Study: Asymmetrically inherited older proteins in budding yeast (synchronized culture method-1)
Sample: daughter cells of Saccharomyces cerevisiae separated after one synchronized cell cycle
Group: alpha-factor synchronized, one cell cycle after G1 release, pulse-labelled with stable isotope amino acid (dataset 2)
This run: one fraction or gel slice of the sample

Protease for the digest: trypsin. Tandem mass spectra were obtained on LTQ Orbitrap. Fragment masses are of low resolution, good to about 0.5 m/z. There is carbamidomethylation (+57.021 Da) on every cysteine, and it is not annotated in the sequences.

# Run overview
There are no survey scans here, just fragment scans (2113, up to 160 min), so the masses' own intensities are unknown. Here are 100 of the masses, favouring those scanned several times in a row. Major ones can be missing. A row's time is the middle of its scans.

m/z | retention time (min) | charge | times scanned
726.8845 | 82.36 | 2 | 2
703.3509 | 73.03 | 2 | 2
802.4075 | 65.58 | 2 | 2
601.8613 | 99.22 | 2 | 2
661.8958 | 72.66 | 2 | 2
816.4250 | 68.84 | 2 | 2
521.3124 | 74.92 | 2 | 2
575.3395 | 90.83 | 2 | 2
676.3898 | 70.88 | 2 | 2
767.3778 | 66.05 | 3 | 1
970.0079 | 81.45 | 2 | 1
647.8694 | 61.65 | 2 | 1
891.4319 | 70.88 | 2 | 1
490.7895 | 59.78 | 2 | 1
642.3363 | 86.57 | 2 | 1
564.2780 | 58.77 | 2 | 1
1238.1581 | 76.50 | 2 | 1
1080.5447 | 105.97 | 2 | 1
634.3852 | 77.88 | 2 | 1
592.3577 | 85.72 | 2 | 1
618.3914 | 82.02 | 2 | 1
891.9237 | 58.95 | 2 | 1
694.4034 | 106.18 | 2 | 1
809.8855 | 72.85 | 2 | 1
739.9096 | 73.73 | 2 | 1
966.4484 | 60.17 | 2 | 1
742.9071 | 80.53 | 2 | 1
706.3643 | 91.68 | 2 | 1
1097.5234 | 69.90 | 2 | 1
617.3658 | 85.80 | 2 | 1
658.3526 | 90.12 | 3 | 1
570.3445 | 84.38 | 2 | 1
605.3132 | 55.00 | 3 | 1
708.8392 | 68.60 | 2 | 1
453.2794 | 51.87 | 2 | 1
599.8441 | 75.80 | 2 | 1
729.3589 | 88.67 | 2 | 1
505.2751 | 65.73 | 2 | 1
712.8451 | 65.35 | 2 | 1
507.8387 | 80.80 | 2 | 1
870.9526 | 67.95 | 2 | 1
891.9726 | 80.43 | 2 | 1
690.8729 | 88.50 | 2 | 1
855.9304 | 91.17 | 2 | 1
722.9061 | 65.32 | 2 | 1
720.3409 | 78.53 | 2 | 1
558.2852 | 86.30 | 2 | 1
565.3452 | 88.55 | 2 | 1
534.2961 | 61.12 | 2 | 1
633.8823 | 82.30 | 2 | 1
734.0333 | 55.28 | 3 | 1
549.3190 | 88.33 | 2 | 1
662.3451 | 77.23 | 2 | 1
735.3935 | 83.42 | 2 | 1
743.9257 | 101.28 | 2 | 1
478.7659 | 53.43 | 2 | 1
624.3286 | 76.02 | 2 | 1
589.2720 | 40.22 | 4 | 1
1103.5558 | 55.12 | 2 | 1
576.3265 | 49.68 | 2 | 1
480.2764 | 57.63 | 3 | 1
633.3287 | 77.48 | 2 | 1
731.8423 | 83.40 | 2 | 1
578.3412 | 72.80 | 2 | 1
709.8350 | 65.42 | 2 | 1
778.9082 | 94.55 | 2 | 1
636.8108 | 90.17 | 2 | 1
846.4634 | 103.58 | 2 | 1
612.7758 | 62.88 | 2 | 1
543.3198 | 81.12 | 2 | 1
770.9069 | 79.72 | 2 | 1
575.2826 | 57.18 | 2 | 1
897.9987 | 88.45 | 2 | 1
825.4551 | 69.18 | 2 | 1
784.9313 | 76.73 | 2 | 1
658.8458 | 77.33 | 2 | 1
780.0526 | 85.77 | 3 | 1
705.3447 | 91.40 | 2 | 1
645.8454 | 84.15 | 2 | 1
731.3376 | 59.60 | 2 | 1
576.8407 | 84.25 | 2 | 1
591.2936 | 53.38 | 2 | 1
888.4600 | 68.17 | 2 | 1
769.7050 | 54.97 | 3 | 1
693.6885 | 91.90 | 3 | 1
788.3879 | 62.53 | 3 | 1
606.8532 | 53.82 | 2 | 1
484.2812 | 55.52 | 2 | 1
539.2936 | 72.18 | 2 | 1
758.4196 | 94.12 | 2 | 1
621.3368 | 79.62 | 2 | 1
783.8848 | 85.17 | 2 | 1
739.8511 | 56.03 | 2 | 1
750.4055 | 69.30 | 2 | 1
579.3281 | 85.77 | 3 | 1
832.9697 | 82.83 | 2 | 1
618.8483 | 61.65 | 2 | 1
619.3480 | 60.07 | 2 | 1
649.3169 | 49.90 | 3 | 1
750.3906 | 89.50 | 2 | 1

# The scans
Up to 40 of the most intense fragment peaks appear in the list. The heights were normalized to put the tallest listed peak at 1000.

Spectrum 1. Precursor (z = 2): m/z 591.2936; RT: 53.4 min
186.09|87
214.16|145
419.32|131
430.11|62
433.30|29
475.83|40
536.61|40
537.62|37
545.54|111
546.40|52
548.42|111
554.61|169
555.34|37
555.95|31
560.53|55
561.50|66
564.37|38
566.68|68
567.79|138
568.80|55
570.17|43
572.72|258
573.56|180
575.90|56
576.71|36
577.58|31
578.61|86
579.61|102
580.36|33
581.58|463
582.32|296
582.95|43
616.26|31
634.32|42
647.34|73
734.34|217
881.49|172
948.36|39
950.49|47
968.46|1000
Peak assignments:
433.30 → y4
548.42 → y5 +D
647.34 → y6 +V
734.34 → y7 +S
881.49 → y8 +F
968.46 → y9 +S
214.16 → b2 +NV
634.32 → b6
948.36 → b9 +DAQ
950.49 → y9-H2O
430.11 → b4-H2O
616.26 → b6-H2O
186.09 → a2
582.32 → precursor-H2O++
Possible identities:
1. NVSFSVDAQSK, 0.99

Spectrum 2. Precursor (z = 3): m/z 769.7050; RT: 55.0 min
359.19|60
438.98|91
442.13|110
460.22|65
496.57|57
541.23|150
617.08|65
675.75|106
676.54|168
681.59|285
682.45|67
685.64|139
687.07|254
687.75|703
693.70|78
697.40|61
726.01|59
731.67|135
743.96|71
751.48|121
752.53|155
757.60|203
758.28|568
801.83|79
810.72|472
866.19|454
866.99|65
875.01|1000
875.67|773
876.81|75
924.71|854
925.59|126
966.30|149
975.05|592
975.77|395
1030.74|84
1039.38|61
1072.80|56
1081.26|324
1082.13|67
Peak assignments:
438.98 → y8++
617.08 → y11++ +IQD
685.64 → y12++ +H
810.72 → y14++ +SY
875.01 → y15++ +E
924.71 → y16++ +V
1039.38 → y18++ +QT
731.67 → y19+++ +D
460.22 → b4
1081.26 → b19++
676.54 → y12-H2O++
442.13 → b4-H2O
541.23 → b5-H2O
975.05 → y17++ or b17++
Possible identities:
1. DDQTVESYHIQDGHSVHLVK, 0.99

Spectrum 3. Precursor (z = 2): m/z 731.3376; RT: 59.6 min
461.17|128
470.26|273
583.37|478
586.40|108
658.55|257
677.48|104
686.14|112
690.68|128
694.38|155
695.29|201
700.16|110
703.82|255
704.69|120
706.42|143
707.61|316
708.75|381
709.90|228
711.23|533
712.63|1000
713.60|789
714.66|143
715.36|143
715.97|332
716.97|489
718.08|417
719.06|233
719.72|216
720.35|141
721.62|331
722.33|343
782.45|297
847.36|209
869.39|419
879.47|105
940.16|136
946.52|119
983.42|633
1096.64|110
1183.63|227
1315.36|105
Peak assignments:
470.26 → y3 +CYK
583.37 → y4 +L
711.23 → y5 +Q
782.45 → y6 +A
869.39 → y7 +S
983.42 → y8 +N
1096.64 → y9 +L
1183.63 → y10 +S
879.47 → b8
694.38 → y5-NH3
461.17 → b4-H2O
722.33 → precursor-H2O++
Possible identities:
1. YDSLNSAQLCYK, 0.99

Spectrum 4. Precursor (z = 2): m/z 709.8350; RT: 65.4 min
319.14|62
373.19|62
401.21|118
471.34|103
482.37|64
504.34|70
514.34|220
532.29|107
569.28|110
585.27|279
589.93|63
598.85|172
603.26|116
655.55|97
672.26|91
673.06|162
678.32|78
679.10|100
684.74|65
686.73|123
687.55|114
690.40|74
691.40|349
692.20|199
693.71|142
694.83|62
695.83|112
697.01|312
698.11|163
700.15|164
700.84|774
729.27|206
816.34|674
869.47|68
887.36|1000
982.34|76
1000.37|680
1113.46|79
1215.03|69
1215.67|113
Peak assignments:
319.14 → y3 +DGK
482.37 → y4 +Y
569.28 → y5 +S
729.27 → y6 +C
816.34 → y7 +S
887.36 → y8 +A
1000.37 → y9 +L
1113.46 → y10 +I
532.29 → b5
603.26 → b6 +A
690.40 → b7 +S
1215.67 → b11
869.47 → y8-H2O
982.34 → y9-H2O
598.85 → y11-H2O++
401.21 → b4-H2O
514.34 → b5-H2O
585.27 → b6-H2O
504.34 → a5
700.84 → precursor-H2O++
Possible identities:
1. FGTILASCSYDGK, 0.99

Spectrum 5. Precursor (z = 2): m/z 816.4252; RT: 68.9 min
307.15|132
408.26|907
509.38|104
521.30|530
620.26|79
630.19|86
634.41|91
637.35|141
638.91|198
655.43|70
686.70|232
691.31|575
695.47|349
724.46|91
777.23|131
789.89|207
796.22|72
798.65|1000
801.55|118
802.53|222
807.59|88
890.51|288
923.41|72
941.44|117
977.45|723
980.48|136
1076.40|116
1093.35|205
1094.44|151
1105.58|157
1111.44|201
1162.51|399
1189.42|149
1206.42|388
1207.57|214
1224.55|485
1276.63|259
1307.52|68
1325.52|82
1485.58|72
Peak assignments:
307.15 → y2 +CK
408.26 → y3 +T
521.30 → y4 +I
634.41 → y5 +L
691.31 → y6 +G
890.51 → y8 +AQ
977.45 → y9 +S
1105.58 → y10 +Q
1162.51 → y11 +G
1276.63 → y12 +N
638.91 → y12++
695.47 → y13++ +L
655.43 → b6
941.44 → b9 +SAQ
1111.44 → b11 +GL
1224.55 → b12 +I
1325.52 → b13 +T
801.55 → y7-H2O
802.53 → y7-NH3
509.38 → b5-H2O
637.35 → b6-H2O
724.46 → b7-H2O
796.22 → b8-NH3
923.41 → b9-H2O
980.48 → b10-H2O
1307.52 → b13-H2O
807.59 → precursor-H2O++
Possible identities:
1. ELLNGQSAQGLITCK, 0.99

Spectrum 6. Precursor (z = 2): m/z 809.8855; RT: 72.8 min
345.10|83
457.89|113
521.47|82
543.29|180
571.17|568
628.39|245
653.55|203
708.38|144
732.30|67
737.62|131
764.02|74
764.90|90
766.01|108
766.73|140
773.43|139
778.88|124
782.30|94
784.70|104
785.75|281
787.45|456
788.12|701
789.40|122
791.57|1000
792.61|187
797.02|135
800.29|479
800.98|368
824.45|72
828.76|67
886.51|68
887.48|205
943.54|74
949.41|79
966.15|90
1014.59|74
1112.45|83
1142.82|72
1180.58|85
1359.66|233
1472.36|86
Peak assignments:
653.55 → y5
887.48 → y7 +AY
1359.66 → y11
732.30 → b6
949.41 → b8-NH3
800.98 → precursor-H2O++
Possible identities:
1. CVTDQQAYSNWLK[Label:13C(6)], 0.45
2. other, 0.55

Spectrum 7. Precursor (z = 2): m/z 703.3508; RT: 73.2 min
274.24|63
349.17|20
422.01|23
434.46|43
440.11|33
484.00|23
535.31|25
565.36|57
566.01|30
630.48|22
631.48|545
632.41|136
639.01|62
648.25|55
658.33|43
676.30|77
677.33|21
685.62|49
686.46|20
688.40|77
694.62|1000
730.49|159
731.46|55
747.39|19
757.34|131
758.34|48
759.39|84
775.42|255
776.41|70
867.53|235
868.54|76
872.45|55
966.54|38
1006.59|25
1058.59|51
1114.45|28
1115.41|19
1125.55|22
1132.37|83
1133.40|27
Peak assignments:
274.24 → y2 +VR
631.48 → y5 +PME
730.49 → y6 +V
867.53 → y7 +H
434.46 → y7++
966.54 → y8 +V
484.00 → y8++
565.36 → y9++ +Y
639.01 → y10++ +F
440.11 → b3 +EFY
676.30 → b5 +VH
775.42 → b6 +V
872.45 → b7 +P
1132.37 → b9 +ME
658.33 → b5-H2O
757.34 → b6-H2O
1114.45 → b9-H2O
747.39 → a6
694.62 → precursor-H2O++
632.41 → y5 iso1
677.33 → b5 iso1
731.46 → y6 iso1
758.34 → b6-H2O iso1
776.41 → b6 iso1
868.54 → y7 iso1
1115.41 → b9-H2O iso1
1133.40 → b9 iso1
Possible identities:
1. EFYVHVPMEVR, 0.99

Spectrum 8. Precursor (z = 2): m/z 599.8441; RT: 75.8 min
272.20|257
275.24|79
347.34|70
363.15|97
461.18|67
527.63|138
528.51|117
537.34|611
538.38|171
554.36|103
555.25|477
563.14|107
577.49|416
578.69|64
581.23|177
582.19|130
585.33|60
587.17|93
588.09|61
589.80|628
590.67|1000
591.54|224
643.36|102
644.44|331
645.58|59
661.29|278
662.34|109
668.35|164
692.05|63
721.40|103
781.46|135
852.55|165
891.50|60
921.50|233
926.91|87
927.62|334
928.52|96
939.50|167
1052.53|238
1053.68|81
Peak assignments:
347.34 → y3 +SLK
644.44 → y6 +LLA
927.62 → y9 +PAD
272.20 → b2 +RD
555.25 → b5 +PAD
668.35 → b6 +L
781.46 → b7 +L
852.55 → b8 +A
939.50 → b9 +S
1052.53 → b10 +L
537.34 → b5-H2O
921.50 → b9-H2O
590.67 → precursor-H2O++
538.38 → b5-H2O iso1
645.58 → y6 iso1
928.52 → y9 iso1
1053.68 → b10 iso1
Possible identities:
1. RDPADLLASLK, 0.99

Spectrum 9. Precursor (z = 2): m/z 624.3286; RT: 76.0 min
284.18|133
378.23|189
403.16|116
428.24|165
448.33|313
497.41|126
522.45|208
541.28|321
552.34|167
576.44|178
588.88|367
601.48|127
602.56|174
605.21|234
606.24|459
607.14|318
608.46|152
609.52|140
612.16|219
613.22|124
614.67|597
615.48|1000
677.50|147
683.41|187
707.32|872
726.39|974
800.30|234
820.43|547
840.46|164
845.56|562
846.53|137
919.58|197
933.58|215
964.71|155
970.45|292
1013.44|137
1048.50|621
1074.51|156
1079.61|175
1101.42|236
Peak assignments:
448.33 → y4
576.44 → y5 +Q
707.32 → y6 +M
820.43 → y7 +I
933.58 → y8 +L
1048.50 → y9 +D
588.88 → y10++ +Q
428.24 → b4
541.28 → b5 +I
800.30 → b7 +MQ
970.45 → b9 +GI
1101.42 → b10 +M
840.46 → b8-NH3
615.48 → precursor-H2O++
Possible identities:
1. AQDLIMQGIMK, 0.99

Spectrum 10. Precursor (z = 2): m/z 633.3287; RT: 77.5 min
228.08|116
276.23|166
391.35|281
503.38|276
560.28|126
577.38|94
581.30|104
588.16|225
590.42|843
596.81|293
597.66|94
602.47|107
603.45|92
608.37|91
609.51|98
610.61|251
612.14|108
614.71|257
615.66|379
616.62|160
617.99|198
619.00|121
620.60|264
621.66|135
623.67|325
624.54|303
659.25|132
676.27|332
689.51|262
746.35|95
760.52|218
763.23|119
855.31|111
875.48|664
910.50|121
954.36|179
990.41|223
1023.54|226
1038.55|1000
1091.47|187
Peak assignments:
276.23 → y2 +TR
503.38 → y4 +NI
590.42 → y5 +S
689.51 → y6 +V
760.52 → y7 +A
875.48 → y8 +D
1038.55 → y9 +Y
228.08 → b2 +NL
391.35 → b3 +Y
577.38 → b5 +DA
676.27 → b6 +V
990.41 → b9 +SNI
1091.47 → b10 +T
560.28 → b5-NH3
746.35 → b7-NH3
Possible identities:
1. NLYDAVSNITR, 0.99

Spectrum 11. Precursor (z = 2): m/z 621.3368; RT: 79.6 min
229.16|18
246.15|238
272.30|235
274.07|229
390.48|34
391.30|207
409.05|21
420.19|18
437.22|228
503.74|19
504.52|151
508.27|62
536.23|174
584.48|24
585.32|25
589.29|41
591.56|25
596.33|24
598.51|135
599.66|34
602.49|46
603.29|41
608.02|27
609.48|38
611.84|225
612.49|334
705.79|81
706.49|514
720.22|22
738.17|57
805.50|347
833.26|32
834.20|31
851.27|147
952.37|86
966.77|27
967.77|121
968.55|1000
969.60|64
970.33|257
Peak assignments:
391.30 → y3 +LPR[Label:13C(6)]
504.52 → y4 +I
706.49 → y6 +SD
805.50 → y7 +V
968.55 → y8 +Y
274.07 → b2 +CI
437.22 → b3 +Y
536.23 → b4 +V
738.17 → b6 +SD
851.27 → b7 +I
602.49 → y5-NH3
720.22 → b6-H2O
833.26 → b7-H2O
246.15 → a2
409.05 → a3
508.27 → a4
612.49 → precursor-H2O++
969.60 → y8 iso1
Possible identities:
1. CIYVSDILPR[Label:13C(6)], 0.99

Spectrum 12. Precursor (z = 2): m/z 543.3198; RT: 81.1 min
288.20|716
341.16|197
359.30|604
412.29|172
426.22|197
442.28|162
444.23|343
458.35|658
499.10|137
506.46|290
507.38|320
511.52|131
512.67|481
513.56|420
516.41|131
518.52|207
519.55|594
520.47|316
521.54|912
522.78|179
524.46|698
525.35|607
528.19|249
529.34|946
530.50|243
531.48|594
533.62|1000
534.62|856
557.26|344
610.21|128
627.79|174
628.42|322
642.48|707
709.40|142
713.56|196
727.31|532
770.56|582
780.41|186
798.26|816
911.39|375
Peak assignments:
359.30 → y3 +AIR
458.35 → y4 +V
529.34 → y5 +A
642.48 → y6 +L
713.56 → y7 +A
770.56 → y8 +G
442.28 → y9++ +L
444.23 → b5
557.26 → b6 +L
628.42 → b7 +A
727.31 → b8 +V
911.39 → b10 +AI
341.16 → y3-H2O
426.22 → b5-H2O
709.40 → b8-H2O
780.41 → b9-H2O
288.20 → y2 or a3
530.50 → y5 iso1
Possible identities:
1. DSLGALAVAIR, 0.99

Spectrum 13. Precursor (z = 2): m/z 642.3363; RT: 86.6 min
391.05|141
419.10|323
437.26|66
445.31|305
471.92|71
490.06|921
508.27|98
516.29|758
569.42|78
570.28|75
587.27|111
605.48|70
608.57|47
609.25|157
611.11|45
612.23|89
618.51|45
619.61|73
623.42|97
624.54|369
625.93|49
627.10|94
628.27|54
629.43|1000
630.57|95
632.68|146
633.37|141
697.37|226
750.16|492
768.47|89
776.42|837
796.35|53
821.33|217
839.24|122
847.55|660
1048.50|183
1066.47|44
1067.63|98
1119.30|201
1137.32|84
Peak assignments:
445.31 → y4
516.29 → y5 +A
629.43 → y6 +I
776.42 → y7 +F
847.55 → y8 +A
1067.63 → y10 +GY
437.26 → b4
508.27 → b5 +A
768.47 → b7 +FI
1066.47 → b10 +ANL
419.10 → b4-H2O
821.33 → b8-H2O
1048.50 → b10-H2O
633.37 → precursor-H2O++
630.57 → y6 iso1
Possible identities:
1. ESGYAFIANLAK, 0.99

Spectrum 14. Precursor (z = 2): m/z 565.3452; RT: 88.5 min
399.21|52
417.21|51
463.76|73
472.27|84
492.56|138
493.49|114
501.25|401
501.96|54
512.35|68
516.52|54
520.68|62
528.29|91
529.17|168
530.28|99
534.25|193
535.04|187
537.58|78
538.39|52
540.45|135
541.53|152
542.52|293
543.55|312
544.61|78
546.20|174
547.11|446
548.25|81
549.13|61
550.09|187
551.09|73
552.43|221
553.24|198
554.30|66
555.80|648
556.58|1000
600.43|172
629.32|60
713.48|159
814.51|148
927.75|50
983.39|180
Peak assignments:
501.25 → y4
600.43 → y5 +V
713.48 → y6 +L
814.51 → y7 +T
927.75 → y8 +L
417.21 → b4
530.28 → b5 +L
629.32 → b6 +V
399.21 → b4-H2O
512.35 → b5-H2O
556.58 → precursor-H2O++
Possible identities:
1. SDLTLVQILK, 0.99

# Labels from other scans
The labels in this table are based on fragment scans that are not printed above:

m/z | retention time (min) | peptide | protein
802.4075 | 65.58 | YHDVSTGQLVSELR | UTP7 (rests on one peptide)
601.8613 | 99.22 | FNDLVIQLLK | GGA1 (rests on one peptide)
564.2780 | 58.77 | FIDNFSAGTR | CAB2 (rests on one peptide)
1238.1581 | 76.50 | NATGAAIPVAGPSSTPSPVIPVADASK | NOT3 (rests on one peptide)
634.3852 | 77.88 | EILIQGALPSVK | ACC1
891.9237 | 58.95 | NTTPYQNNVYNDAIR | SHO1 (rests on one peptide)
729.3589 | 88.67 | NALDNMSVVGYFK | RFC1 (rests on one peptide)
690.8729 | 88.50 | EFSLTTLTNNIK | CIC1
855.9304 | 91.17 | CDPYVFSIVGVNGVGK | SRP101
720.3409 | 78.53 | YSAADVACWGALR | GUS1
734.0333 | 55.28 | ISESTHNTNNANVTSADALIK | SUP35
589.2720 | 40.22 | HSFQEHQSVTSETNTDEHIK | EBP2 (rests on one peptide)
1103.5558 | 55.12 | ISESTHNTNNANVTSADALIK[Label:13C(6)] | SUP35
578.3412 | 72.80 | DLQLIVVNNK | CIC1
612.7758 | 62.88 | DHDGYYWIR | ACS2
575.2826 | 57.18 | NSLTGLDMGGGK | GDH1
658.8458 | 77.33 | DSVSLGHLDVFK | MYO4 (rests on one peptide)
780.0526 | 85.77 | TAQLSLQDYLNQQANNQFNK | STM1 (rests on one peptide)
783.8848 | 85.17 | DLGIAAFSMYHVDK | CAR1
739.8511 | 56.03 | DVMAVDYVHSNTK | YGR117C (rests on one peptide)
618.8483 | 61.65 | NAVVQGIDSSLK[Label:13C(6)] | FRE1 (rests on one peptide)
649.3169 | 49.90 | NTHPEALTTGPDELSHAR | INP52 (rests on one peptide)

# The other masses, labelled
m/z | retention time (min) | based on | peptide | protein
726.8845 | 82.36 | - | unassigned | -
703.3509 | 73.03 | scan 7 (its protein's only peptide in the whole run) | EFYVHVPMEVR | ALO1 (rests on one peptide)
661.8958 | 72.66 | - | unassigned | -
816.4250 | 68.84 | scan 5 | ELLNGQSAQGLITCK | GPD1
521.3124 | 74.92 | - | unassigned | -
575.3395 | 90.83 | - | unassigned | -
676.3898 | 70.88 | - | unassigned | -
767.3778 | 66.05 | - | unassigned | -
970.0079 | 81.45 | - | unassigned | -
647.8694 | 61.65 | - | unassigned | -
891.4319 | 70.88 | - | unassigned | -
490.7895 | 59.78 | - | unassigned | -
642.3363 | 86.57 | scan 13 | ESGYAFIANLAK | KAP123
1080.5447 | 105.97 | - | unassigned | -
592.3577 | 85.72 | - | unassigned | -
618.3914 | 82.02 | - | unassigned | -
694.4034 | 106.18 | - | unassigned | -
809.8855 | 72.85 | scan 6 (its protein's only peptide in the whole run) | CVTDQQAYSNWLK[Label:13C(6)] (only a guess) | YKL023W, if the peptide is right (rests on one peptide)
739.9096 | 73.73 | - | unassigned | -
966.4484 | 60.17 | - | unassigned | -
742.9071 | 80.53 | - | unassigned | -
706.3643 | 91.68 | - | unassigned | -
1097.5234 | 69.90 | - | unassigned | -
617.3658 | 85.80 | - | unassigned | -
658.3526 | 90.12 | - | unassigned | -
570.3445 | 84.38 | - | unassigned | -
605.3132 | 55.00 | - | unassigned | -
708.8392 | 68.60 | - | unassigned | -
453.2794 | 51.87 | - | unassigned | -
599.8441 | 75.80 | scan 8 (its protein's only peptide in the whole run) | RDPADLLASLK | DBP5 (rests on one peptide)
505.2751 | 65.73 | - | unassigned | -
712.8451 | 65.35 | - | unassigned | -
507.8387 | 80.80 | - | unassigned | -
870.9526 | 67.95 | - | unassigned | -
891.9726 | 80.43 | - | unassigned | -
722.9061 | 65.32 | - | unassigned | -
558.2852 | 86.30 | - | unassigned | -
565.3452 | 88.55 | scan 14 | SDLTLVQILK | CRM1
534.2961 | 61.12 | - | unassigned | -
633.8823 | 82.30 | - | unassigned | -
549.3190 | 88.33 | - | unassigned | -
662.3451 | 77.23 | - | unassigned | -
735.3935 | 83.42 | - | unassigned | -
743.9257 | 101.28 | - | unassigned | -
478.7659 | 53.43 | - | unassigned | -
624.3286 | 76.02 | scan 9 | AQDLIMQGIMK | NPT1
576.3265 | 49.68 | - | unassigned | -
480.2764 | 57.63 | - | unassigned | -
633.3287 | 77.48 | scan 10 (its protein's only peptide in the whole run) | NLYDAVSNITR | BNA7 (rests on one peptide)
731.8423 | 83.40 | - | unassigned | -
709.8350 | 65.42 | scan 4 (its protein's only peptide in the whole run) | FGTILASCSYDGK | SEC13 (rests on one peptide)
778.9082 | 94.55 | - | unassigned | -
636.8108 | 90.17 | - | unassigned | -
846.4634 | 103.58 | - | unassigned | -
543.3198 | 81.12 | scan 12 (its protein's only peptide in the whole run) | DSLGALAVAIR | NEW1 (rests on one peptide)
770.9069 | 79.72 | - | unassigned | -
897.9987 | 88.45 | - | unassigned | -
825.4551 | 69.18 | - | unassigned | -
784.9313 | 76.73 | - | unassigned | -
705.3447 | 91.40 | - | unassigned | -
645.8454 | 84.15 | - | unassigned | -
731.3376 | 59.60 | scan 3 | YDSLNSAQLCYK | SFB3
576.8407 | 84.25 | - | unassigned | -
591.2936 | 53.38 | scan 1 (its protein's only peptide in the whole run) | NVSFSVDAQSK | YBT1 (rests on one peptide)
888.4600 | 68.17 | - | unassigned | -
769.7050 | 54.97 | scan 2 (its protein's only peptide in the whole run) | DDQTVESYHIQDGHSVHLVK | DSK2 (rests on one peptide)
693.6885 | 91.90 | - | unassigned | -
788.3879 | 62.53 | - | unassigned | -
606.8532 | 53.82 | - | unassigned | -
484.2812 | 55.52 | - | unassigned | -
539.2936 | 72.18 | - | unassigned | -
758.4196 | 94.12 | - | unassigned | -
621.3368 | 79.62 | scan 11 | CIYVSDILPR[Label:13C(6)] | MNN2
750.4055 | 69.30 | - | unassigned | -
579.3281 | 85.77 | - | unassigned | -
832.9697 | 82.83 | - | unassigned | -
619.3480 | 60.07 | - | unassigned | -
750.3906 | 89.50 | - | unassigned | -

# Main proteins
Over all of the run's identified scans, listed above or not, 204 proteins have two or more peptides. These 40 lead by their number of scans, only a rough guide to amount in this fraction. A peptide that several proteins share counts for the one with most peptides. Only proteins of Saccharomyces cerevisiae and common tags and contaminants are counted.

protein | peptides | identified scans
Phosphoglycerate kinase (PGK1, P00560) | 4 | 42
Alcohol dehydrogenase 1 (ADH1, P00330) | 3 | 33
Pyruvate decarboxylase isozyme 1 (PDC1, P06169) | 4 | 29
Heat shock protein SSA1 (SSA1, P10591) | 6 | 16
Heat shock protein SSA2 (SSA2, P10592) | 2 | 13
Fatty acid synthase subunit alpha (FAS2, P19097) | 9 | 10
Transposon Ty1-ER1 Gag-Pol polyprotein (TY1B-ER1, Q03612) (or a close relative) | 7 | 7
Elongation factor 2 (EFT1, P32324) | 6 | 7
Pyruvate kinase 1 (CDC19, P00549) | 6 | 7
Bifunctional purine biosynthesis protein ADE16 (ADE16, P54113) | 6 | 6
Protein SCP160 (SCP160, P06105) | 6 | 6
Phosphoglycerate mutase 1 (GPM1, P00950) | 4 | 6
Glutamate synthase [NADH] (GLT1, Q12680) | 4 | 6
Eukaryotic peptide chain release factor GTP-binding subunit (SUP35, P05453) | 3 | 6
Protein transport protein SEC24 (SEC24, P40482) | 3 | 6
Large ribosomal subunit protein uL14A (RPL23A, P0CX41) | 2 | 6
Acetyl-CoA carboxylase (ACC1, Q00955) | 5 | 5
Glucose-6-phosphate 1-dehydrogenase (ZWF1, P11412) | 5 | 5
ATP-dependent 6-phosphofructokinase subunit alpha (PFK1, P16861) | 5 | 5
Adenosylhomocysteinase (SAH1, P39954) | 5 | 5
FACT complex subunit SPT16 (SPT16, P32558) | 5 | 5
Multifunctional protein URA2 (URA2, P07259) | 5 | 5
Arginine--tRNA ligase, cytoplasmic (YDR341C, Q05506) | 4 | 5
Importin subunit beta-4 (KAP123, P40069) | 4 | 5
Tryptophan synthase (TRP5, P00931) | 4 | 5
Non-selective voltage-gated ion channel 1 (POR1, P04840) | 4 | 5
Ketol-acid reductoisomerase, mitochondrial (ILV5, P06168) | 4 | 5
DNA-directed RNA polymerase I subunit RPA135 (RPA135, P22138) | 4 | 5
Ribosome-associated molecular chaperone SSB1 (SSB1, P11484) (or a close relative) | 4 | 5
Methionine--tRNA ligase, cytoplasmic (MES1, P00958) | 4 | 5
Glutathione reductase (GLR1, P41921) | 3 | 5
Alpha-1,2-mannosyltransferase MNN2 (MNN2, P38069) | 3 | 5
Glutamate--tRNA ligase, cytoplasmic (GUS1, P46655) | 3 | 5
Glyceraldehyde-3-phosphate dehydrogenase 3 (TDH3, P00359) | 2 | 5
Glycerol-3-phosphate dehydrogenase [NAD(+)] 2, mitochondrial (GPD2, P41911) | 2 | 5
Elongation factor 1-alpha (TEF1, P02994) | 4 | 4
3-isopropylmalate dehydratase (LEU1, P07264) | 4 | 4
Saccharopepsin (PEP4, P07267) | 4 | 4
Cell wall mannoprotein HSP150 (HSP150, P32478) | 4 | 4
NADP-dependent 3-hydroxy acid dehydrogenase (YMR226C, Q05016) | 4 | 4